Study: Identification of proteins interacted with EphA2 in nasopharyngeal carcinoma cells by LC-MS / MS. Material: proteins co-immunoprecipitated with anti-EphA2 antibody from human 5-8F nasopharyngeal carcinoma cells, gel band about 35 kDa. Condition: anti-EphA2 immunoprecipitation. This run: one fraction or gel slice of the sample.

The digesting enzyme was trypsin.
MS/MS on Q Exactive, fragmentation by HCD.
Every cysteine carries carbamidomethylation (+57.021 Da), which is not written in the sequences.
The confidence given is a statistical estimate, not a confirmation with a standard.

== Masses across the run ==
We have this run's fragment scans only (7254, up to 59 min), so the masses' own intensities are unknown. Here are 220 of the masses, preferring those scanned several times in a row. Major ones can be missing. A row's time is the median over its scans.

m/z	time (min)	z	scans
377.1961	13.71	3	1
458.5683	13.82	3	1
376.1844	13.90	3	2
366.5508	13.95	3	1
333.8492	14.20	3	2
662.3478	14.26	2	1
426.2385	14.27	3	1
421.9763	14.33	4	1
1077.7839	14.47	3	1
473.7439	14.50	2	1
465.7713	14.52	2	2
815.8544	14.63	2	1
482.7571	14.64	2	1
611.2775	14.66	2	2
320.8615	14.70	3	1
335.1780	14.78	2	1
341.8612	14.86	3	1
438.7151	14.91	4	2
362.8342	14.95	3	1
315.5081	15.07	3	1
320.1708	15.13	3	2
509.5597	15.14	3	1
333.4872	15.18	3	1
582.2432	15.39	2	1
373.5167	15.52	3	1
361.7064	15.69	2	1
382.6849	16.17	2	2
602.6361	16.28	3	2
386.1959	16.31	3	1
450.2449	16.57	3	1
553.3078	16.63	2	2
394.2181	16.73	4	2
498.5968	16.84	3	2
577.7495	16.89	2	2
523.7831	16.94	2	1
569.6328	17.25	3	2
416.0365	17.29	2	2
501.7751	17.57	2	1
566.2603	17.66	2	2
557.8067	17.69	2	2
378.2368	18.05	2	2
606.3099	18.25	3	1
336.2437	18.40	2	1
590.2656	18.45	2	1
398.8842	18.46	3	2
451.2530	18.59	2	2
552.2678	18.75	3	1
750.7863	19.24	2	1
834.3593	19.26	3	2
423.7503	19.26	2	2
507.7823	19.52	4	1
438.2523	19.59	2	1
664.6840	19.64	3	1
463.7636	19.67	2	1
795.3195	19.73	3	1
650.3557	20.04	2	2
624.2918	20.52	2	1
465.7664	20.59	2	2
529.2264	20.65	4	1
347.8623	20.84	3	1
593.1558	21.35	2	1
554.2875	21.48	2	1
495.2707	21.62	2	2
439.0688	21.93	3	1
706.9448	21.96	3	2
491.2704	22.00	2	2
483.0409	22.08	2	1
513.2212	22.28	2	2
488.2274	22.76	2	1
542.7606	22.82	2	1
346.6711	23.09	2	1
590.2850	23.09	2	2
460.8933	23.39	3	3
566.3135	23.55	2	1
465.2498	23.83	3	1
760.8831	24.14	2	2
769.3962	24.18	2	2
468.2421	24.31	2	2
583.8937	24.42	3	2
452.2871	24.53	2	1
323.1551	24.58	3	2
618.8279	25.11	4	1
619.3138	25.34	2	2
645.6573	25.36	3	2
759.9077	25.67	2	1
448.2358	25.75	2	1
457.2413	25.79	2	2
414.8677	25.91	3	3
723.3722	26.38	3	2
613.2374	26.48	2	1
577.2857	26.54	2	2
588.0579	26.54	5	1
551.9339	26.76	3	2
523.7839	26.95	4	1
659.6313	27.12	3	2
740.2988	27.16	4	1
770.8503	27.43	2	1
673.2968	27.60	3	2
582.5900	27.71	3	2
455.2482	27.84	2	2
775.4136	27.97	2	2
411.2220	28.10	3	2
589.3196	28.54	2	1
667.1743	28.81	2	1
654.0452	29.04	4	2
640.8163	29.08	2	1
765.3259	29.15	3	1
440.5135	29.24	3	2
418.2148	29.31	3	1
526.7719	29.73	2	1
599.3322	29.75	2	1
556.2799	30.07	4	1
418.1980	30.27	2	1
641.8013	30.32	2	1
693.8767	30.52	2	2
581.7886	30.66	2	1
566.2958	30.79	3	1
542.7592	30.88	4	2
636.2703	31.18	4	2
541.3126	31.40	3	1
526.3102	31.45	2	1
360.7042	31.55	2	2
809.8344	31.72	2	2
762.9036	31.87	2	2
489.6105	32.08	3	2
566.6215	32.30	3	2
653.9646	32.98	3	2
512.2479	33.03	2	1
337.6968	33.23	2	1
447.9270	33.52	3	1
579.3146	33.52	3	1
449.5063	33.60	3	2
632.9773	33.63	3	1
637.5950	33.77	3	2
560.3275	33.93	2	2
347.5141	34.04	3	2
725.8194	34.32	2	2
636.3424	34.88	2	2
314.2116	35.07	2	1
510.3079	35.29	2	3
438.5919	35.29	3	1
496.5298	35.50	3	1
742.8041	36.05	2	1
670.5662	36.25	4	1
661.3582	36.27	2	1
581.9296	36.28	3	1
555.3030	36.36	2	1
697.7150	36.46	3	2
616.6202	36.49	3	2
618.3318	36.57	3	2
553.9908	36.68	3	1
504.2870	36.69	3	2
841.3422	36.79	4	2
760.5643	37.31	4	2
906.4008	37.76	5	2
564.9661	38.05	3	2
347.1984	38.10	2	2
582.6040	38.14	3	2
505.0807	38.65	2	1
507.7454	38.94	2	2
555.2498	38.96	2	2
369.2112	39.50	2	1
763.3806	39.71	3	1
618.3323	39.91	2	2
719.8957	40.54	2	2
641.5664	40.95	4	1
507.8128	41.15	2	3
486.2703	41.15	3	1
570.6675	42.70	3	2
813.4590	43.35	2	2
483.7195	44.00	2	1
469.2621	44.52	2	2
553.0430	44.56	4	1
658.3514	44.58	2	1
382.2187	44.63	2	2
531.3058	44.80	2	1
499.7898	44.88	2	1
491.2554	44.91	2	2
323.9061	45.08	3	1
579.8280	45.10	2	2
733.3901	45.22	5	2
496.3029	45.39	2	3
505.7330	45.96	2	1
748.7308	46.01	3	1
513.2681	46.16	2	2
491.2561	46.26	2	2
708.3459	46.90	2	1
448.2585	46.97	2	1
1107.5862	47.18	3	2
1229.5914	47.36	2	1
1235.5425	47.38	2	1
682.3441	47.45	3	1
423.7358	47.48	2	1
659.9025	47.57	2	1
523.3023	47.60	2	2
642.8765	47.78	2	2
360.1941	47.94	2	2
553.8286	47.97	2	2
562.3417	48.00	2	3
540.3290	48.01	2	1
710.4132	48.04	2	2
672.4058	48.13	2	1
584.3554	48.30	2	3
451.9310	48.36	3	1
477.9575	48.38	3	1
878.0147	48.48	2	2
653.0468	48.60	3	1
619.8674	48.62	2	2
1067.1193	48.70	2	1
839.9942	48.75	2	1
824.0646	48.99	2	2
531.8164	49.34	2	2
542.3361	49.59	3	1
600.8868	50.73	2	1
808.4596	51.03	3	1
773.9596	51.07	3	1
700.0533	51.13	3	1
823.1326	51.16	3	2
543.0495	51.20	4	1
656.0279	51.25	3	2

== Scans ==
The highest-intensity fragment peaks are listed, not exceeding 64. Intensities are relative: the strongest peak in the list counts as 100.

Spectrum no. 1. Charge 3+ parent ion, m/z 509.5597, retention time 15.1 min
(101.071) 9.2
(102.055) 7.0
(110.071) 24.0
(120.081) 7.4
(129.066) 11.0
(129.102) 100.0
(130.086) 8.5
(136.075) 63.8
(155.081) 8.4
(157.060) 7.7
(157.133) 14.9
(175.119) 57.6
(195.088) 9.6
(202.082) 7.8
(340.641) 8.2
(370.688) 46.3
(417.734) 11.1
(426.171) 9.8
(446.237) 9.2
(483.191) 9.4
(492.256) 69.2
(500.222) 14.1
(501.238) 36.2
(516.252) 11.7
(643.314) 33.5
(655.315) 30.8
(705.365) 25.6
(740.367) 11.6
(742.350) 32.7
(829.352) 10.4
Marked peaks: y4 492.26; Y immonium 136.08; y1 175.12; y6 742.35; y5 655.32; H immonium 110.07; b5 426.17; b2 195.09; b6 483.19; Q immonium 101.07; GP internal 155.08; b8-H2O(2+) 340.64; GSG internal 202.08
Interpretation: HGSGSGQSSSYGPYR
How sure: 0.99
Source protein: Hornerin (HRNR, Q86YZ3), a common contaminant

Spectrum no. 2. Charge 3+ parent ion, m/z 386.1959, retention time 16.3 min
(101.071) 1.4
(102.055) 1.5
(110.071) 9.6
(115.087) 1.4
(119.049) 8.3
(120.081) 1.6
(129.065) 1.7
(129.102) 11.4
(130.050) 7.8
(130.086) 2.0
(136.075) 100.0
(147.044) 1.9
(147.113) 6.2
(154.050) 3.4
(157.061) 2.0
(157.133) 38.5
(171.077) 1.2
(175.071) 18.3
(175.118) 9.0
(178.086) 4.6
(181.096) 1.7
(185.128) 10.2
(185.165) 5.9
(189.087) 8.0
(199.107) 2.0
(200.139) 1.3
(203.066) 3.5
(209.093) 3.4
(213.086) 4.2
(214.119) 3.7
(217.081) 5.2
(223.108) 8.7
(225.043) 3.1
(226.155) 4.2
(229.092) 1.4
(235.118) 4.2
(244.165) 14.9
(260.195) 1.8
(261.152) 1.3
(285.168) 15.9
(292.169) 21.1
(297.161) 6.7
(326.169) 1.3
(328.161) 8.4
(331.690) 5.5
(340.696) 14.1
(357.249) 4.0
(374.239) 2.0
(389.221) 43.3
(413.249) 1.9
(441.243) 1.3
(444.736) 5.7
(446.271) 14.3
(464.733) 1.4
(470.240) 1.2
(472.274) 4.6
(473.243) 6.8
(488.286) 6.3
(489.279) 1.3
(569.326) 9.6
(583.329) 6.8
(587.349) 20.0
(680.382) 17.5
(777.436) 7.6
Marked peaks: Y immonium 136.08; y7(2+) 389.22; y5(2+) 292.17; y6 680.38; y4 446.27; y6(2+) 340.70; H immonium 110.07; y1 175.12; a2 223.11; SE-CO internal 189.09; y7 777.44; y5 583.33; y8-H2O(2+) 444.74; y6-H2O(2+) 331.69; SE internal 217.08; PH internal 235.12; E immonium 102.06
Interpretation: YSEPPHGLTR
How sure: 0.98
Source protein: Ephrin type-A receptor 2 (EPHA2, P29317)

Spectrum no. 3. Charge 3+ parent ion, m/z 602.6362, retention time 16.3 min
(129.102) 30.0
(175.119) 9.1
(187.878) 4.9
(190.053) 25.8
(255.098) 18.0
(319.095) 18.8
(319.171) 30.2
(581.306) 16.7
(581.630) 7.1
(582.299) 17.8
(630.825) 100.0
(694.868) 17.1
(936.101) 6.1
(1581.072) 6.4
Marked peaks: y12(2+) 630.83; y3 319.17; b1 190.05; b2 319.10; b2-CH4SO 255.10; y11(2+) 582.30; y13(2+) 694.87; p-CH4SO(3+) 581.31; y1 175.12
Interpretation: [Acetyl]-M[Oxidation]EVKPPPGRPQPDSGR
How sure: 0.90
Source protein: Heterogeneous nuclear ribonucleoprotein A3 (HNRNPA3, P51991)

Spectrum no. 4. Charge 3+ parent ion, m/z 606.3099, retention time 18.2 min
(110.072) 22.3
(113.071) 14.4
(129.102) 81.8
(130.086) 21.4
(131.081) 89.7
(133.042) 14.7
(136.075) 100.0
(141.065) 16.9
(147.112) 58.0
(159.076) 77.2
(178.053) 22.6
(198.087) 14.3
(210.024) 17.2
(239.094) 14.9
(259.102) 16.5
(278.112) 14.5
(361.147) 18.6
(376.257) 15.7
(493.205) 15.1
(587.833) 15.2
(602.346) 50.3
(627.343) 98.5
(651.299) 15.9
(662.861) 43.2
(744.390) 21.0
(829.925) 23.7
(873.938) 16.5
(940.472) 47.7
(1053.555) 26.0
Marked peaks: Y immonium 136.08; y11(2+) 627.34; a2 131.08; y1-H2O 129.10; b2 159.08; y1 147.11; y5 602.35; y8 940.47; y12(2+) 662.86; y9 1053.56; y15(2+) 829.93; H immonium 110.07; y1-NH3 130.09; y13(2+) 744.39; b2-H2O 141.07; SGN internal 259.10; y3 376.26; b5 493.21; NY internal 278.11; b3-H2O 198.09
Interpretation: ASGNYATVISHNPETKK
How sure: 0.99
Source protein: Large ribosomal subunit protein uL2 (RPL8, P62917)

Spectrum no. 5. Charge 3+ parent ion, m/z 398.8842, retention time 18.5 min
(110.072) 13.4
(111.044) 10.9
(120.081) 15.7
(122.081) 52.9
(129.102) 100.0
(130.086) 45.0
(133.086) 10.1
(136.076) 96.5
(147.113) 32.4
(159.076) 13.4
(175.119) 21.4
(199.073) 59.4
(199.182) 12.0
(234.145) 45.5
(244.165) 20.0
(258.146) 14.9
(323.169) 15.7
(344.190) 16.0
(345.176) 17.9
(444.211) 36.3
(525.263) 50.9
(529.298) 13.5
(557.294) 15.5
Marked peaks: y1-H2O 129.10; Y immonium 136.08; y4 525.26; y2 234.15; y1-NH3 130.09; b4 444.21; y1 147.11; a3 345.18; y3-H2O 344.19; b5 557.29; b2 258.15; a5 529.30
Interpretation: KEDALLYQSK
How sure: 0.99
Source protein: Emerin (EMD, P50402)

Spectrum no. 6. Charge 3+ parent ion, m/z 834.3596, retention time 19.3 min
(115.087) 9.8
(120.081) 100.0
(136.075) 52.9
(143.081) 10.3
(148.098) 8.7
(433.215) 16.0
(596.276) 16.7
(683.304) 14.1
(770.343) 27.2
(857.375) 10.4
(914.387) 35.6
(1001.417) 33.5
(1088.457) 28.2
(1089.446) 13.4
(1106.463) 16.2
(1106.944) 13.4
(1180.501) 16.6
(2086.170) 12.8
Marked peaks: F immonium 120.08; Y immonium 136.08; y10 914.39; y11 1001.42; y12 1088.46; y8 770.34; y6 596.28; y26(2+) 1106.46; y5 433.22; y7 683.30; b26(2+) 1106.94; y9 857.38; b2 143.08; a2 115.09
Interpretation: AAFGGSGGRGSSSGGGYSSGSSSYGSGGR
How sure: 0.90
Source protein: Keratin, type II cytoskeletal 2 epidermal (KRT2, P35908) (or a close relative), a common contaminant

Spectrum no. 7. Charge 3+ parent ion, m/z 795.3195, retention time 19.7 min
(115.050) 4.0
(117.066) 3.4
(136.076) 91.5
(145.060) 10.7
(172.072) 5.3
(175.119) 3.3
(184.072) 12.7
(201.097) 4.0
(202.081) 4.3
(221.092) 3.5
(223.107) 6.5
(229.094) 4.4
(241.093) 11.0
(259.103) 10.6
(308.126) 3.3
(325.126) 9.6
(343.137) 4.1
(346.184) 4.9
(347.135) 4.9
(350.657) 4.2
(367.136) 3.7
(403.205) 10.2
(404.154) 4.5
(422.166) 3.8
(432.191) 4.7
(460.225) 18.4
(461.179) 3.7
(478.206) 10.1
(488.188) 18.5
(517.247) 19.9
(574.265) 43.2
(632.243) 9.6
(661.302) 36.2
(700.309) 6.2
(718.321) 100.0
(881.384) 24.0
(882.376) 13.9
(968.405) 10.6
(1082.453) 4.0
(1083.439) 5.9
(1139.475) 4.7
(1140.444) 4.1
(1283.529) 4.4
Marked peaks: y10 718.32; Y immonium 136.08; y8 574.27; y9 661.30; y11 881.38; y7 517.25; b7-H2O 488.19; y6 460.23; GSG-H2O internal 184.07; GS internal 145.06; y12 968.41; GSGG internal 259.10; y5 403.21; b6-H2O 325.13; b9-H2O 632.24; y10-H2O 700.31; b3 172.07; y4 346.18; y15 1139.48; y11-H2O(2+) 432.19; y17 1283.53; b4 229.09; GSG internal 202.08; y10-H2O(2+) 350.66; b6 343.14; b15-H2O 1140.44; b2 115.05; y14 1082.45; a4 201.10; GY internal 221.09; GS-CO internal 117.07; YGS internal 308.13; y1 175.12
Interpretation: GGGGGGYGSGGSSYGSGGGSYGSGGGGGGGR
How sure: 0.99
Source protein: Keratin, type II cytoskeletal 1 (KRT1, P04264) (or a close relative), a common contaminant

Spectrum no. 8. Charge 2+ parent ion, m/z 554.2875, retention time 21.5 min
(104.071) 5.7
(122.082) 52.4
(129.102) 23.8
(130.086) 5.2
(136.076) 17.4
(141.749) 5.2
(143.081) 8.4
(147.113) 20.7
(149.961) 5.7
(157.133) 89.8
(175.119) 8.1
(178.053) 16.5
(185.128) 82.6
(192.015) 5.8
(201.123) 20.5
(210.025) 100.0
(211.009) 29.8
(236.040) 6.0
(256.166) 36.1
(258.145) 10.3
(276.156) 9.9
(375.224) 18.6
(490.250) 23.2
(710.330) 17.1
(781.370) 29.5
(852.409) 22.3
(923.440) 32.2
Marked peaks: a2 157.13; b2 185.13; b3 256.17; y9 923.44; y7 781.37; y1-H2O 129.10; y4 490.25; y8 852.41; y1 147.11; y3 375.22; Y immonium 136.08; y6 710.33; y2-H2O 258.15; y2 276.16; AA internal 143.08; y1-NH3 130.09
Interpretation: ALAAAGYDVEK
How sure: 0.99
Source protein: Histone H1.4 (H1-4, P10412) (or a close relative)

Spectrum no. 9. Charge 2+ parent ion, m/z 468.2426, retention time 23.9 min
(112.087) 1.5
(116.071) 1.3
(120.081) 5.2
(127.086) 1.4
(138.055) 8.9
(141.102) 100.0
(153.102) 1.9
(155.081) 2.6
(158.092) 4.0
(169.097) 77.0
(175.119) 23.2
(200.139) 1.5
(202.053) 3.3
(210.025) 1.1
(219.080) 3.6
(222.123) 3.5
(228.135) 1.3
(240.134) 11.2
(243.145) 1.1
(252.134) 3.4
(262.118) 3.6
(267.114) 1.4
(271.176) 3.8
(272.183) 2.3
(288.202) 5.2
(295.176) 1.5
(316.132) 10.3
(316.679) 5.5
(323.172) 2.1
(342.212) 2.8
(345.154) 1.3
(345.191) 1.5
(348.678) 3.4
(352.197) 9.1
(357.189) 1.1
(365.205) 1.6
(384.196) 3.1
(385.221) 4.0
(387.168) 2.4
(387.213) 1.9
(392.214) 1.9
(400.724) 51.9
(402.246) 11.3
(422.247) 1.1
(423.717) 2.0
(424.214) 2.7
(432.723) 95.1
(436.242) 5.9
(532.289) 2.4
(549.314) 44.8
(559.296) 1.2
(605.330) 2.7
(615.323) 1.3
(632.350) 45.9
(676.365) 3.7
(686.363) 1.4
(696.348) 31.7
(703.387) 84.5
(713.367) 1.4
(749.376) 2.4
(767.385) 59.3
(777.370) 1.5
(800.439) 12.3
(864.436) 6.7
Marked peaks: a2 141.10; y7(2+) 432.72; y6-CH4SO 703.39; b2 169.10; y6 767.39; y7-CH4SO(2+) 400.72; y5-CH4SO 632.35; y4 549.31; y5 696.35; y1 175.12; y7-CH4SO 800.44; y3 402.25; b3 240.13; PAM[Oxidation] internal 316.13; y6-CH4SO(2+) 352.20; y7 864.44; p-CH4SO(2+) 436.24; y5-CH4SO(2+) 316.68; y2 288.20; F immonium 120.08; y1-NH3 158.09; y3-NH3 385.22; y2-NH3 271.18; AM[Oxidation] internal 219.08; FN internal 262.12; b3-H2O 222.12; y5(2+) 348.68; y6(2+) 384.20; y7-NH3(2+) 424.21; b4 387.17; y4-NH3 532.29; b4-CH4SO 323.17; R-NH3 immonium 112.09; NI-CO internal 200.14; NI internal 228.14
Interpretation: APAM[Oxidation]FNIR
How sure: 0.99
Source protein: Small ribosomal subunit protein eS1 (RPS3A, P61247)

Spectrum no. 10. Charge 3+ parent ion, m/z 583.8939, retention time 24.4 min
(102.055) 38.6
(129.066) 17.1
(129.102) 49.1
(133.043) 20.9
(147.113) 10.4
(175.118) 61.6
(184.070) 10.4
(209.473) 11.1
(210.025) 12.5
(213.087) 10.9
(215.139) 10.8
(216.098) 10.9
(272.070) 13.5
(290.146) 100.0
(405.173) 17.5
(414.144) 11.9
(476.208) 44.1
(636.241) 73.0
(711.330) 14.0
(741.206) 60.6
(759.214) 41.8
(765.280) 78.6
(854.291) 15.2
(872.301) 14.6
Marked peaks: y2 290.15; y6 765.28; y5 636.24; y1 175.12; b6-H2O 741.21; y4 476.21; b6 759.21; a1 102.06; C(cam) immonium 133.04; y3 405.17; b7-H2O 854.29; b7 872.30; b2-H2O 272.07
Interpretation: ECCHGDLLECADDR
How sure: 0.99
Source protein: Albumin (ALB, P02769, Bos taurus), a common contaminant

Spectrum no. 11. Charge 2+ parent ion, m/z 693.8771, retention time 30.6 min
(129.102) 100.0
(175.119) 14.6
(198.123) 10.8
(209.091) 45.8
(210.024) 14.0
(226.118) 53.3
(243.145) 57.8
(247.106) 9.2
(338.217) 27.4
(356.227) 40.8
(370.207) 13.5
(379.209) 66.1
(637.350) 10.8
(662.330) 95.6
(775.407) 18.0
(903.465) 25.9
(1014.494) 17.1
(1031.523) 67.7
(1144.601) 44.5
Marked peaks: y6 662.33; y9 1031.52; y3 379.21; b2 243.15; b2-NH3 226.12; y10 1144.60; b3 356.23; b3-H2O 338.22; y8 903.47; y7 775.41; y9-NH3 1014.49; y1 175.12; LQQ internal 370.21
Interpretation: NKLQQLPADFGR
How sure: 0.99
Source protein: Leucine-rich repeat-containing protein 59 (LRRC59, Q96AG4)

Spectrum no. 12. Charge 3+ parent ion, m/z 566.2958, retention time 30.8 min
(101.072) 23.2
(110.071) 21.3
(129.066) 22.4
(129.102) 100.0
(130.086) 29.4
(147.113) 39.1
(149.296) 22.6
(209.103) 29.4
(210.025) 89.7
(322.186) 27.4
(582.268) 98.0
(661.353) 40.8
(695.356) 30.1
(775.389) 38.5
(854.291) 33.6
Marked peaks: y1-H2O 129.10; b5 582.27; y7 661.35; y1 147.11; y8 775.39; b6 695.36; y1-NH3 130.09; b2 209.10; b3 322.19; Q immonium 101.07; H immonium 110.07
Interpretation: AHLMEIQVNGGTVAEK
How sure: 0.90
Source protein: Large ribosomal subunit protein uL3 (RPL3, P39023)

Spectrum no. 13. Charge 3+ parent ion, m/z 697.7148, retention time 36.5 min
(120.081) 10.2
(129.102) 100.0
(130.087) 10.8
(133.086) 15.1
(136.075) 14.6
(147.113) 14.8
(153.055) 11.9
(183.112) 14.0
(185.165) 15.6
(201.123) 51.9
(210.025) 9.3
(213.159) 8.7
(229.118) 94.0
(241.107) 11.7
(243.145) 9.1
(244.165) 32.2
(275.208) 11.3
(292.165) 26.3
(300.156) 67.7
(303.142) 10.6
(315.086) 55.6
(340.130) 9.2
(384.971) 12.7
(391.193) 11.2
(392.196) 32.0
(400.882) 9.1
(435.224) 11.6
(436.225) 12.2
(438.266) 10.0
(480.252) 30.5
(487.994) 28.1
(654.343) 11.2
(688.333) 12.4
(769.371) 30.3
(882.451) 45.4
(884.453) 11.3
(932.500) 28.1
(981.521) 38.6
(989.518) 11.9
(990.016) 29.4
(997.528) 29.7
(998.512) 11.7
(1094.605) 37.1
Marked peaks: y1-H2O 129.10; b2 229.12; b3 300.16; a2 201.12; y7 882.45; y8 981.52; y9 1094.61; y6 769.37; b9 997.53; YK internal 292.17; VL-CO internal 185.17; y1 147.11; Y immonium 136.08; y17(2+) 989.52; y2 275.21; y5 654.34; y1-NH3 130.09; y3 438.27; NK internal 243.15; VL internal 213.16
Interpretation: IDALNENKVLVLDTDYKK
How sure: 0.99
Source protein: Beta-lactoglobulin (LGB, P02754, Bos taurus), a common contaminant

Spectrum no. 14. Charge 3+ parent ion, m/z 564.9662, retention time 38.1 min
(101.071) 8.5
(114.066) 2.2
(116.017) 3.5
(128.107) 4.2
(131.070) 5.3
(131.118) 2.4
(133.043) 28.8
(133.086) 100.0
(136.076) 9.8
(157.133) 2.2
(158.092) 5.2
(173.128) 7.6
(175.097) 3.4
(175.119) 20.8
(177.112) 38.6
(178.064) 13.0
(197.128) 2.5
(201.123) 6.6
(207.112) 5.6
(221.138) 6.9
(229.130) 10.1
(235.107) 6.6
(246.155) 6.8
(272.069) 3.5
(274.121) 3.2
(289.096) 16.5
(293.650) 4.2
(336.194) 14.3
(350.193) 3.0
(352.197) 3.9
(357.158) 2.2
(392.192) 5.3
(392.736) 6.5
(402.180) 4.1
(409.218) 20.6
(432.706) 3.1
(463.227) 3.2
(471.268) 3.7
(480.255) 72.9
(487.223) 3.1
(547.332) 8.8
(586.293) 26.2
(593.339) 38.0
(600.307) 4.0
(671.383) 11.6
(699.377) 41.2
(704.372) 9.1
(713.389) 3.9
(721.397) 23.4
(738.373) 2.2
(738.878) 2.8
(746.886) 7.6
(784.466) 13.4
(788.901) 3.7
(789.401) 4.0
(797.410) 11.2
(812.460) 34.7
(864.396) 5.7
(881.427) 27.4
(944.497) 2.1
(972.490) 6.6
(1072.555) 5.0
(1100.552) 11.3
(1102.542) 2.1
Marked peaks: y4 480.26; b6 699.38; y5 593.34; b7 812.46; C(cam) immonium 133.04; y7 881.43; b5 586.29; y6 721.40; y1 175.12; y3 409.22; CQ internal 289.10; a7 784.47; a6 671.38; b9 1100.55; y13(2+) 797.41; y2-NH3 229.13; Y immonium 136.08; y6-NH3 704.37; Q immonium 101.07; y12(2+) 746.89; a2 173.13; y2 246.16; b8 972.49; b2 201.12; AY internal 235.11; y7-NH3 864.40; AY-CO internal 207.11; y3-NH3 392.19; y1-NH3 158.09; a9 1072.56; b5(2+) 293.65; ICQ internal 402.18; y13-NH3(2+)+i 789.40; b4 471.27; y13-NH3(2+) 788.90; IC internal 274.12; y4-NH3 463.23; TNRD internal 487.22; y7-NH3(2+) 432.71; b6(2+) 350.19; y12-NH3(2+)+i 738.88; y12-NH3(2+) 738.37; a8 944.50
Interpretation: VTNRDIICQIAYAR
How sure: 0.99
Source protein: Large ribosomal subunit protein uL18 (RPL5, P46777)

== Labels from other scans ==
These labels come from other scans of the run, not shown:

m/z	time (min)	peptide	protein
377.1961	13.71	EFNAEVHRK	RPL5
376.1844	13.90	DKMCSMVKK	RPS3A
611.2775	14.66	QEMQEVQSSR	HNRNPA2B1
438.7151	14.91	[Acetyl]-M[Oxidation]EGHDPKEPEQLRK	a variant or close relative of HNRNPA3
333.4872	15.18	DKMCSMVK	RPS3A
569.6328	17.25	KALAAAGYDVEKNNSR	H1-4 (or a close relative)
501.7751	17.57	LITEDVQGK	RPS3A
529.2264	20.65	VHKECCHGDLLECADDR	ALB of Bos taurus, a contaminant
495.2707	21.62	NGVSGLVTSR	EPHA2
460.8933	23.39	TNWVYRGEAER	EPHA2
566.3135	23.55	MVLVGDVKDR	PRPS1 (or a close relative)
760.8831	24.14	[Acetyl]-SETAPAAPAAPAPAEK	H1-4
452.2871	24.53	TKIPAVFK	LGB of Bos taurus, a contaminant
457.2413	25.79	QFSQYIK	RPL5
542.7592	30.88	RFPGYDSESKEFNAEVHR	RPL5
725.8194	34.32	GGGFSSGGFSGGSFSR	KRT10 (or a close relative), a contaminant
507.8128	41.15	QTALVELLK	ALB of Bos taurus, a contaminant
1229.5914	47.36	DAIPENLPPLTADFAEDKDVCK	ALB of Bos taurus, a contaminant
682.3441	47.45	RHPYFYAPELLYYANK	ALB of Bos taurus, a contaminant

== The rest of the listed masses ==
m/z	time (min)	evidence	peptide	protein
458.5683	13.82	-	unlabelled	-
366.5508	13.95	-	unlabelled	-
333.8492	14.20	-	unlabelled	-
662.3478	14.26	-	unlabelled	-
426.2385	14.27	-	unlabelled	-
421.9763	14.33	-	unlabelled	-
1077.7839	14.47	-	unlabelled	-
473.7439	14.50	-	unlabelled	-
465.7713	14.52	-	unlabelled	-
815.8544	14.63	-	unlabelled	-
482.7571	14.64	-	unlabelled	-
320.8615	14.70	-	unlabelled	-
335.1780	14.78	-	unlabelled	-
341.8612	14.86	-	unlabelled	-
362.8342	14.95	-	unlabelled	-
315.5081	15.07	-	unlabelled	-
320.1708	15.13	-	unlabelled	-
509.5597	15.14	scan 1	HGSGSGQSSSYGPYR	HRNR, a contaminant
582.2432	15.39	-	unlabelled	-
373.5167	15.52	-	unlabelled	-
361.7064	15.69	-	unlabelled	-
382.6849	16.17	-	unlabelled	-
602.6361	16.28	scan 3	[Acetyl]-M[Oxidation]EVKPPPGRPQPDSGR	HNRNPA3
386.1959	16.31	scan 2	YSEPPHGLTR	EPHA2
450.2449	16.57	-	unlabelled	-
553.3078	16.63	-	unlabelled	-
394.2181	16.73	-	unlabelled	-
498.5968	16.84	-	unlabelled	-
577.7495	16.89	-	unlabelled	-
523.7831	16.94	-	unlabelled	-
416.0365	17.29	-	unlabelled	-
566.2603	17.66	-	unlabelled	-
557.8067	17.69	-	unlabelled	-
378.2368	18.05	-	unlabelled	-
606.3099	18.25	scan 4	ASGNYATVISHNPETKK	RPL8
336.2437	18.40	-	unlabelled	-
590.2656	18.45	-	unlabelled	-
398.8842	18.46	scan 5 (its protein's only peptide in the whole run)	KEDALLYQSK	EMD (rests on one peptide)
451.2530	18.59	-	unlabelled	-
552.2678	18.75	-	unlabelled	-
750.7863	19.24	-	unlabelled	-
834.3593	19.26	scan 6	AAFGGSGGRGSSSGGGYSSGSSSYGSGGR	KRT2 (or a close relative), a contaminant
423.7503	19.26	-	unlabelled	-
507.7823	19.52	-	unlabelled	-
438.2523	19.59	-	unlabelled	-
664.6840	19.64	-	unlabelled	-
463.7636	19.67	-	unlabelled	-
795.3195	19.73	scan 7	GGGGGGYGSGGSSYGSGGGSYGSGGGGGGGR	KRT1 (or a close relative), a contaminant
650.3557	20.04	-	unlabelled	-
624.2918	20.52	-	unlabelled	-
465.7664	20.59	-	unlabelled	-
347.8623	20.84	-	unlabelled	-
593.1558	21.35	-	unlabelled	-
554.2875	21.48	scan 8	ALAAAGYDVEK	H1-4 (or a close relative)
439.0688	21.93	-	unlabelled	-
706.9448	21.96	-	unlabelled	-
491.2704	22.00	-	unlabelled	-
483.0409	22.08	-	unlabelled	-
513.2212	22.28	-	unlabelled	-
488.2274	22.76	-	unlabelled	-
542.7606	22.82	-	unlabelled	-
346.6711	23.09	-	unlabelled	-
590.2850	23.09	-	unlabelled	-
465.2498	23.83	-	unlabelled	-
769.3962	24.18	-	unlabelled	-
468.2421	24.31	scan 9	APAM[Oxidation]FNIR	RPS3A
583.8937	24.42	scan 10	ECCHGDLLECADDR	ALB of Bos taurus, a contaminant
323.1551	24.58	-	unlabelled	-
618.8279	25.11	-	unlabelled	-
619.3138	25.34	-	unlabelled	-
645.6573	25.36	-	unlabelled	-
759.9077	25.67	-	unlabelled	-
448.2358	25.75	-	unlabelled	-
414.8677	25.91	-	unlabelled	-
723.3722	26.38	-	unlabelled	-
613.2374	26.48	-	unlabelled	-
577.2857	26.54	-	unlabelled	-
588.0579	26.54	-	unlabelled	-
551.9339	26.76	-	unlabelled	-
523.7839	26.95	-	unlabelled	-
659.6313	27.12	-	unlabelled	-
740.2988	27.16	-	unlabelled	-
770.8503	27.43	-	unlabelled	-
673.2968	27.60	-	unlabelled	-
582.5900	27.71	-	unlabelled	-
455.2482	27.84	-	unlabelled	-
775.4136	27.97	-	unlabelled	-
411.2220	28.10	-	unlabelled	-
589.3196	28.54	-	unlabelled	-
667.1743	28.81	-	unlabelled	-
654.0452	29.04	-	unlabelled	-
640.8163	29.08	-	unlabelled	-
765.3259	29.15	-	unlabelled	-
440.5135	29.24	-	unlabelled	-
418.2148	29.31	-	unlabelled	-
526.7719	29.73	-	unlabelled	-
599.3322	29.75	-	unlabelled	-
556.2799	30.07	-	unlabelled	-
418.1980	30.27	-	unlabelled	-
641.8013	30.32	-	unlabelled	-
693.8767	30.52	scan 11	NKLQQLPADFGR	LRRC59
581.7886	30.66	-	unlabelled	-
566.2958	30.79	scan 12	AHLMEIQVNGGTVAEK	RPL3
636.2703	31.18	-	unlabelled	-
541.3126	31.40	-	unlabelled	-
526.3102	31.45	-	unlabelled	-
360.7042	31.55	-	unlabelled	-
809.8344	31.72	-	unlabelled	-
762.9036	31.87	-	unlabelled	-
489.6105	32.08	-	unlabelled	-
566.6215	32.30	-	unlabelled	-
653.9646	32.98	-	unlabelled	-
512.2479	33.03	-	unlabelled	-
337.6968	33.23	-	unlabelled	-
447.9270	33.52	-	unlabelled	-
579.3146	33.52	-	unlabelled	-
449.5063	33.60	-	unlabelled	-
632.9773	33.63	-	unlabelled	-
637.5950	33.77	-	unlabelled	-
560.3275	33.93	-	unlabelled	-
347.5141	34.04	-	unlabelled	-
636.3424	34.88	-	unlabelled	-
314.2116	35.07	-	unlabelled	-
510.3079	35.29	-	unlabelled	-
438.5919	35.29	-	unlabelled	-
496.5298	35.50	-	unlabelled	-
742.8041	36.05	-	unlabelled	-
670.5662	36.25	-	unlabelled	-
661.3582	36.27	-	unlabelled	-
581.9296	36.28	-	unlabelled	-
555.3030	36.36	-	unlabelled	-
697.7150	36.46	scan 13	IDALNENKVLVLDTDYKK	LGB of Bos taurus, a contaminant
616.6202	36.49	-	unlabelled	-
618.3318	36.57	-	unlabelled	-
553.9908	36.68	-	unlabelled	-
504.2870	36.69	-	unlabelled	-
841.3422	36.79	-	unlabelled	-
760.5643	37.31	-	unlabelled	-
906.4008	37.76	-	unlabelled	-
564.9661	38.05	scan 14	VTNRDIICQIAYAR	RPL5
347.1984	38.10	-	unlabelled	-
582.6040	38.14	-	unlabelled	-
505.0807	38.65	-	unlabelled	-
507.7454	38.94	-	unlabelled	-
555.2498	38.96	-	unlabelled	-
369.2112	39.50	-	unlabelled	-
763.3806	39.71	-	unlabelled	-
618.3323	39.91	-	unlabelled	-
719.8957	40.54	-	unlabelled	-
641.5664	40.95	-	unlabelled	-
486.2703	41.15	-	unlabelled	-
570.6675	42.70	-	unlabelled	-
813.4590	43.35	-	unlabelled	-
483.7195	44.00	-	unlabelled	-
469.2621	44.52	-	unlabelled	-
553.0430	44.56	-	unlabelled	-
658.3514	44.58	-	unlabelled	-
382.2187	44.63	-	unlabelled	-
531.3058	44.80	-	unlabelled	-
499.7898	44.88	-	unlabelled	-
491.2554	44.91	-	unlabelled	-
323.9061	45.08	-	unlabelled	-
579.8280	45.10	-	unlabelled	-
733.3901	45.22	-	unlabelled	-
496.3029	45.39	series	probably an ethoxylated polymer, in a series 44.026 Da apart in neutral mass	-
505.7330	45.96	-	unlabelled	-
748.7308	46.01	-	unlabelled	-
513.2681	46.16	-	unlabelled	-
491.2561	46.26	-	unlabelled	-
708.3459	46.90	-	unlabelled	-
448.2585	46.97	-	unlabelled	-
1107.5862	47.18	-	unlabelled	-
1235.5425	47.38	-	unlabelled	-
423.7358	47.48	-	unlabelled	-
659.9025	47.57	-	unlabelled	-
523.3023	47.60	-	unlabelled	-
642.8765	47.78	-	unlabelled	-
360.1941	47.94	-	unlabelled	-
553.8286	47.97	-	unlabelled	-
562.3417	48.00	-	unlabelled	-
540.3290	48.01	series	probably an ethoxylated polymer, in a series 44.026 Da apart in neutral mass	-
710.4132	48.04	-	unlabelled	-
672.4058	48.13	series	probably an ethoxylated polymer, in a series 44.026 Da apart in neutral mass	-
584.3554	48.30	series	probably an ethoxylated polymer, in a series 44.026 Da apart in neutral mass	-
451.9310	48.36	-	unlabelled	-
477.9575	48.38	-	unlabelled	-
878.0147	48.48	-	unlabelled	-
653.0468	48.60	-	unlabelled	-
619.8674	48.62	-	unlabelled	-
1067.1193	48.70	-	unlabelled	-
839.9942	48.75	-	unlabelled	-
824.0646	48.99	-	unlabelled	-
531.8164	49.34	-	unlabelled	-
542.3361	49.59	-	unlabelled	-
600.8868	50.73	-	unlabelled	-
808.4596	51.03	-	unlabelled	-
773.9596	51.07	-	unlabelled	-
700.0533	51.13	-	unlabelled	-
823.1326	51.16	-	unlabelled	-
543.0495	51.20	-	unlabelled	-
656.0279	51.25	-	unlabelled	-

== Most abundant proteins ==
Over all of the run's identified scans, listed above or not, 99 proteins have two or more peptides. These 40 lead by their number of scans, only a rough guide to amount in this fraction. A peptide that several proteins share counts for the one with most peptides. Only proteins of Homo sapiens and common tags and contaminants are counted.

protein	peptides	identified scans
Albumin (ALB, P02769, Bos taurus), a common contaminant	70	127
Keratin, type II cytoskeletal 1 (KRT1, P04264), a common contaminant	42	56
Large ribosomal subunit protein uL18 (RPL5, P46777)	24	47
Small ribosomal subunit protein eS1 (RPS3A, P61247)	27	40
Keratin, type I cytoskeletal 10 (KRT10, P13645), a common contaminant	29	38
Keratin, type II cytoskeletal 2 epidermal (KRT2, P35908), a common contaminant	28	32
Large ribosomal subunit protein eL6 (RPL6, Q02878)	16	31
Keratin, type I cytoskeletal 9 (KRT9, P35527), a common contaminant	16	24
Ephrin type-A receptor 2 (EPHA2, P29317)	17	22
Histone H1.4 (H1-4, P10412)	14	22
Large ribosomal subunit protein uL10 (RPLP0, P05388)	12	19
Elongation factor 1-alpha 1 (EEF1A1, P68104) (or a close relative)	15	17
Keratin, type II cytoskeletal 5 (KRT5, P13647), a common contaminant	14	15
Heterogeneous nuclear ribonucleoprotein A1 (HNRNPA1, P09651)	11	15
Trypsin (P00761, Sus scrofa), a common contaminant	3	15
Small ribosomal subunit protein eS6 (RPS6, P62753)	11	13
Keratin, type I cytoskeletal 16 (KRT16, P08779), a common contaminant	12	12
Albumin (ALB, P02768)	10	12
Proliferating cell nuclear antigen (PCNA, P12004)	9	12
Beta-lactoglobulin (LGB, P02754, Bos taurus), a common contaminant	8	11
Small ribosomal subunit protein uS5 (RPS2, P15880)	8	10
Heterogeneous nuclear ribonucleoprotein A3 (HNRNPA3, P51991)	7	10
Histone H1.5 (H1-5, P16401)	7	9
Actin, cytoplasmic 2 (ACTG1, P63261) (or a close relative)	8	8
Large ribosomal subunit protein uL3 (RPL3, P39023)	7	8
Leucine-rich repeat-containing protein 59 (LRRC59, Q96AG4)	7	8
rRNA 2'-O-methyltransferase fibrillarin (FBL, P22087)	7	8
Annexin A2 (ANXA2, P07355)	7	8
Ribosome production factor 2 homolog (RPF2, Q9H7B2)	6	8
Heterogeneous nuclear ribonucleoproteins A2/B1 (HNRNPA2B1, P22626)	5	8
Heterogeneous nuclear ribonucleoprotein Q (SYNCRIP, O60506)	7	7
Small ribosomal subunit protein uS3 (RPS3, P23396)	7	7
Ribonuclease pancreatic (RNASE1, P61823, Bos taurus), a common contaminant	4	7
Heat shock cognate 71 kDa protein (HSPA8, P11142)	6	6
Keratin, type I cytoskeletal 14 (KRT14, P02533), a common contaminant	6	6
Large ribosomal subunit protein eL8 (RPL7A, P62424)	6	6
Small ribosomal subunit protein eS4, X isoform (RPS4X, P62701)	6	6
Hornerin (HRNR, Q86YZ3), a common contaminant	6	6
Keratin, type II cytoskeletal 6B (KRT6B, P04259), a common contaminant	5	6
Splicing factor U2AF 35 kDa subunit (U2AF1, Q01081)	5	6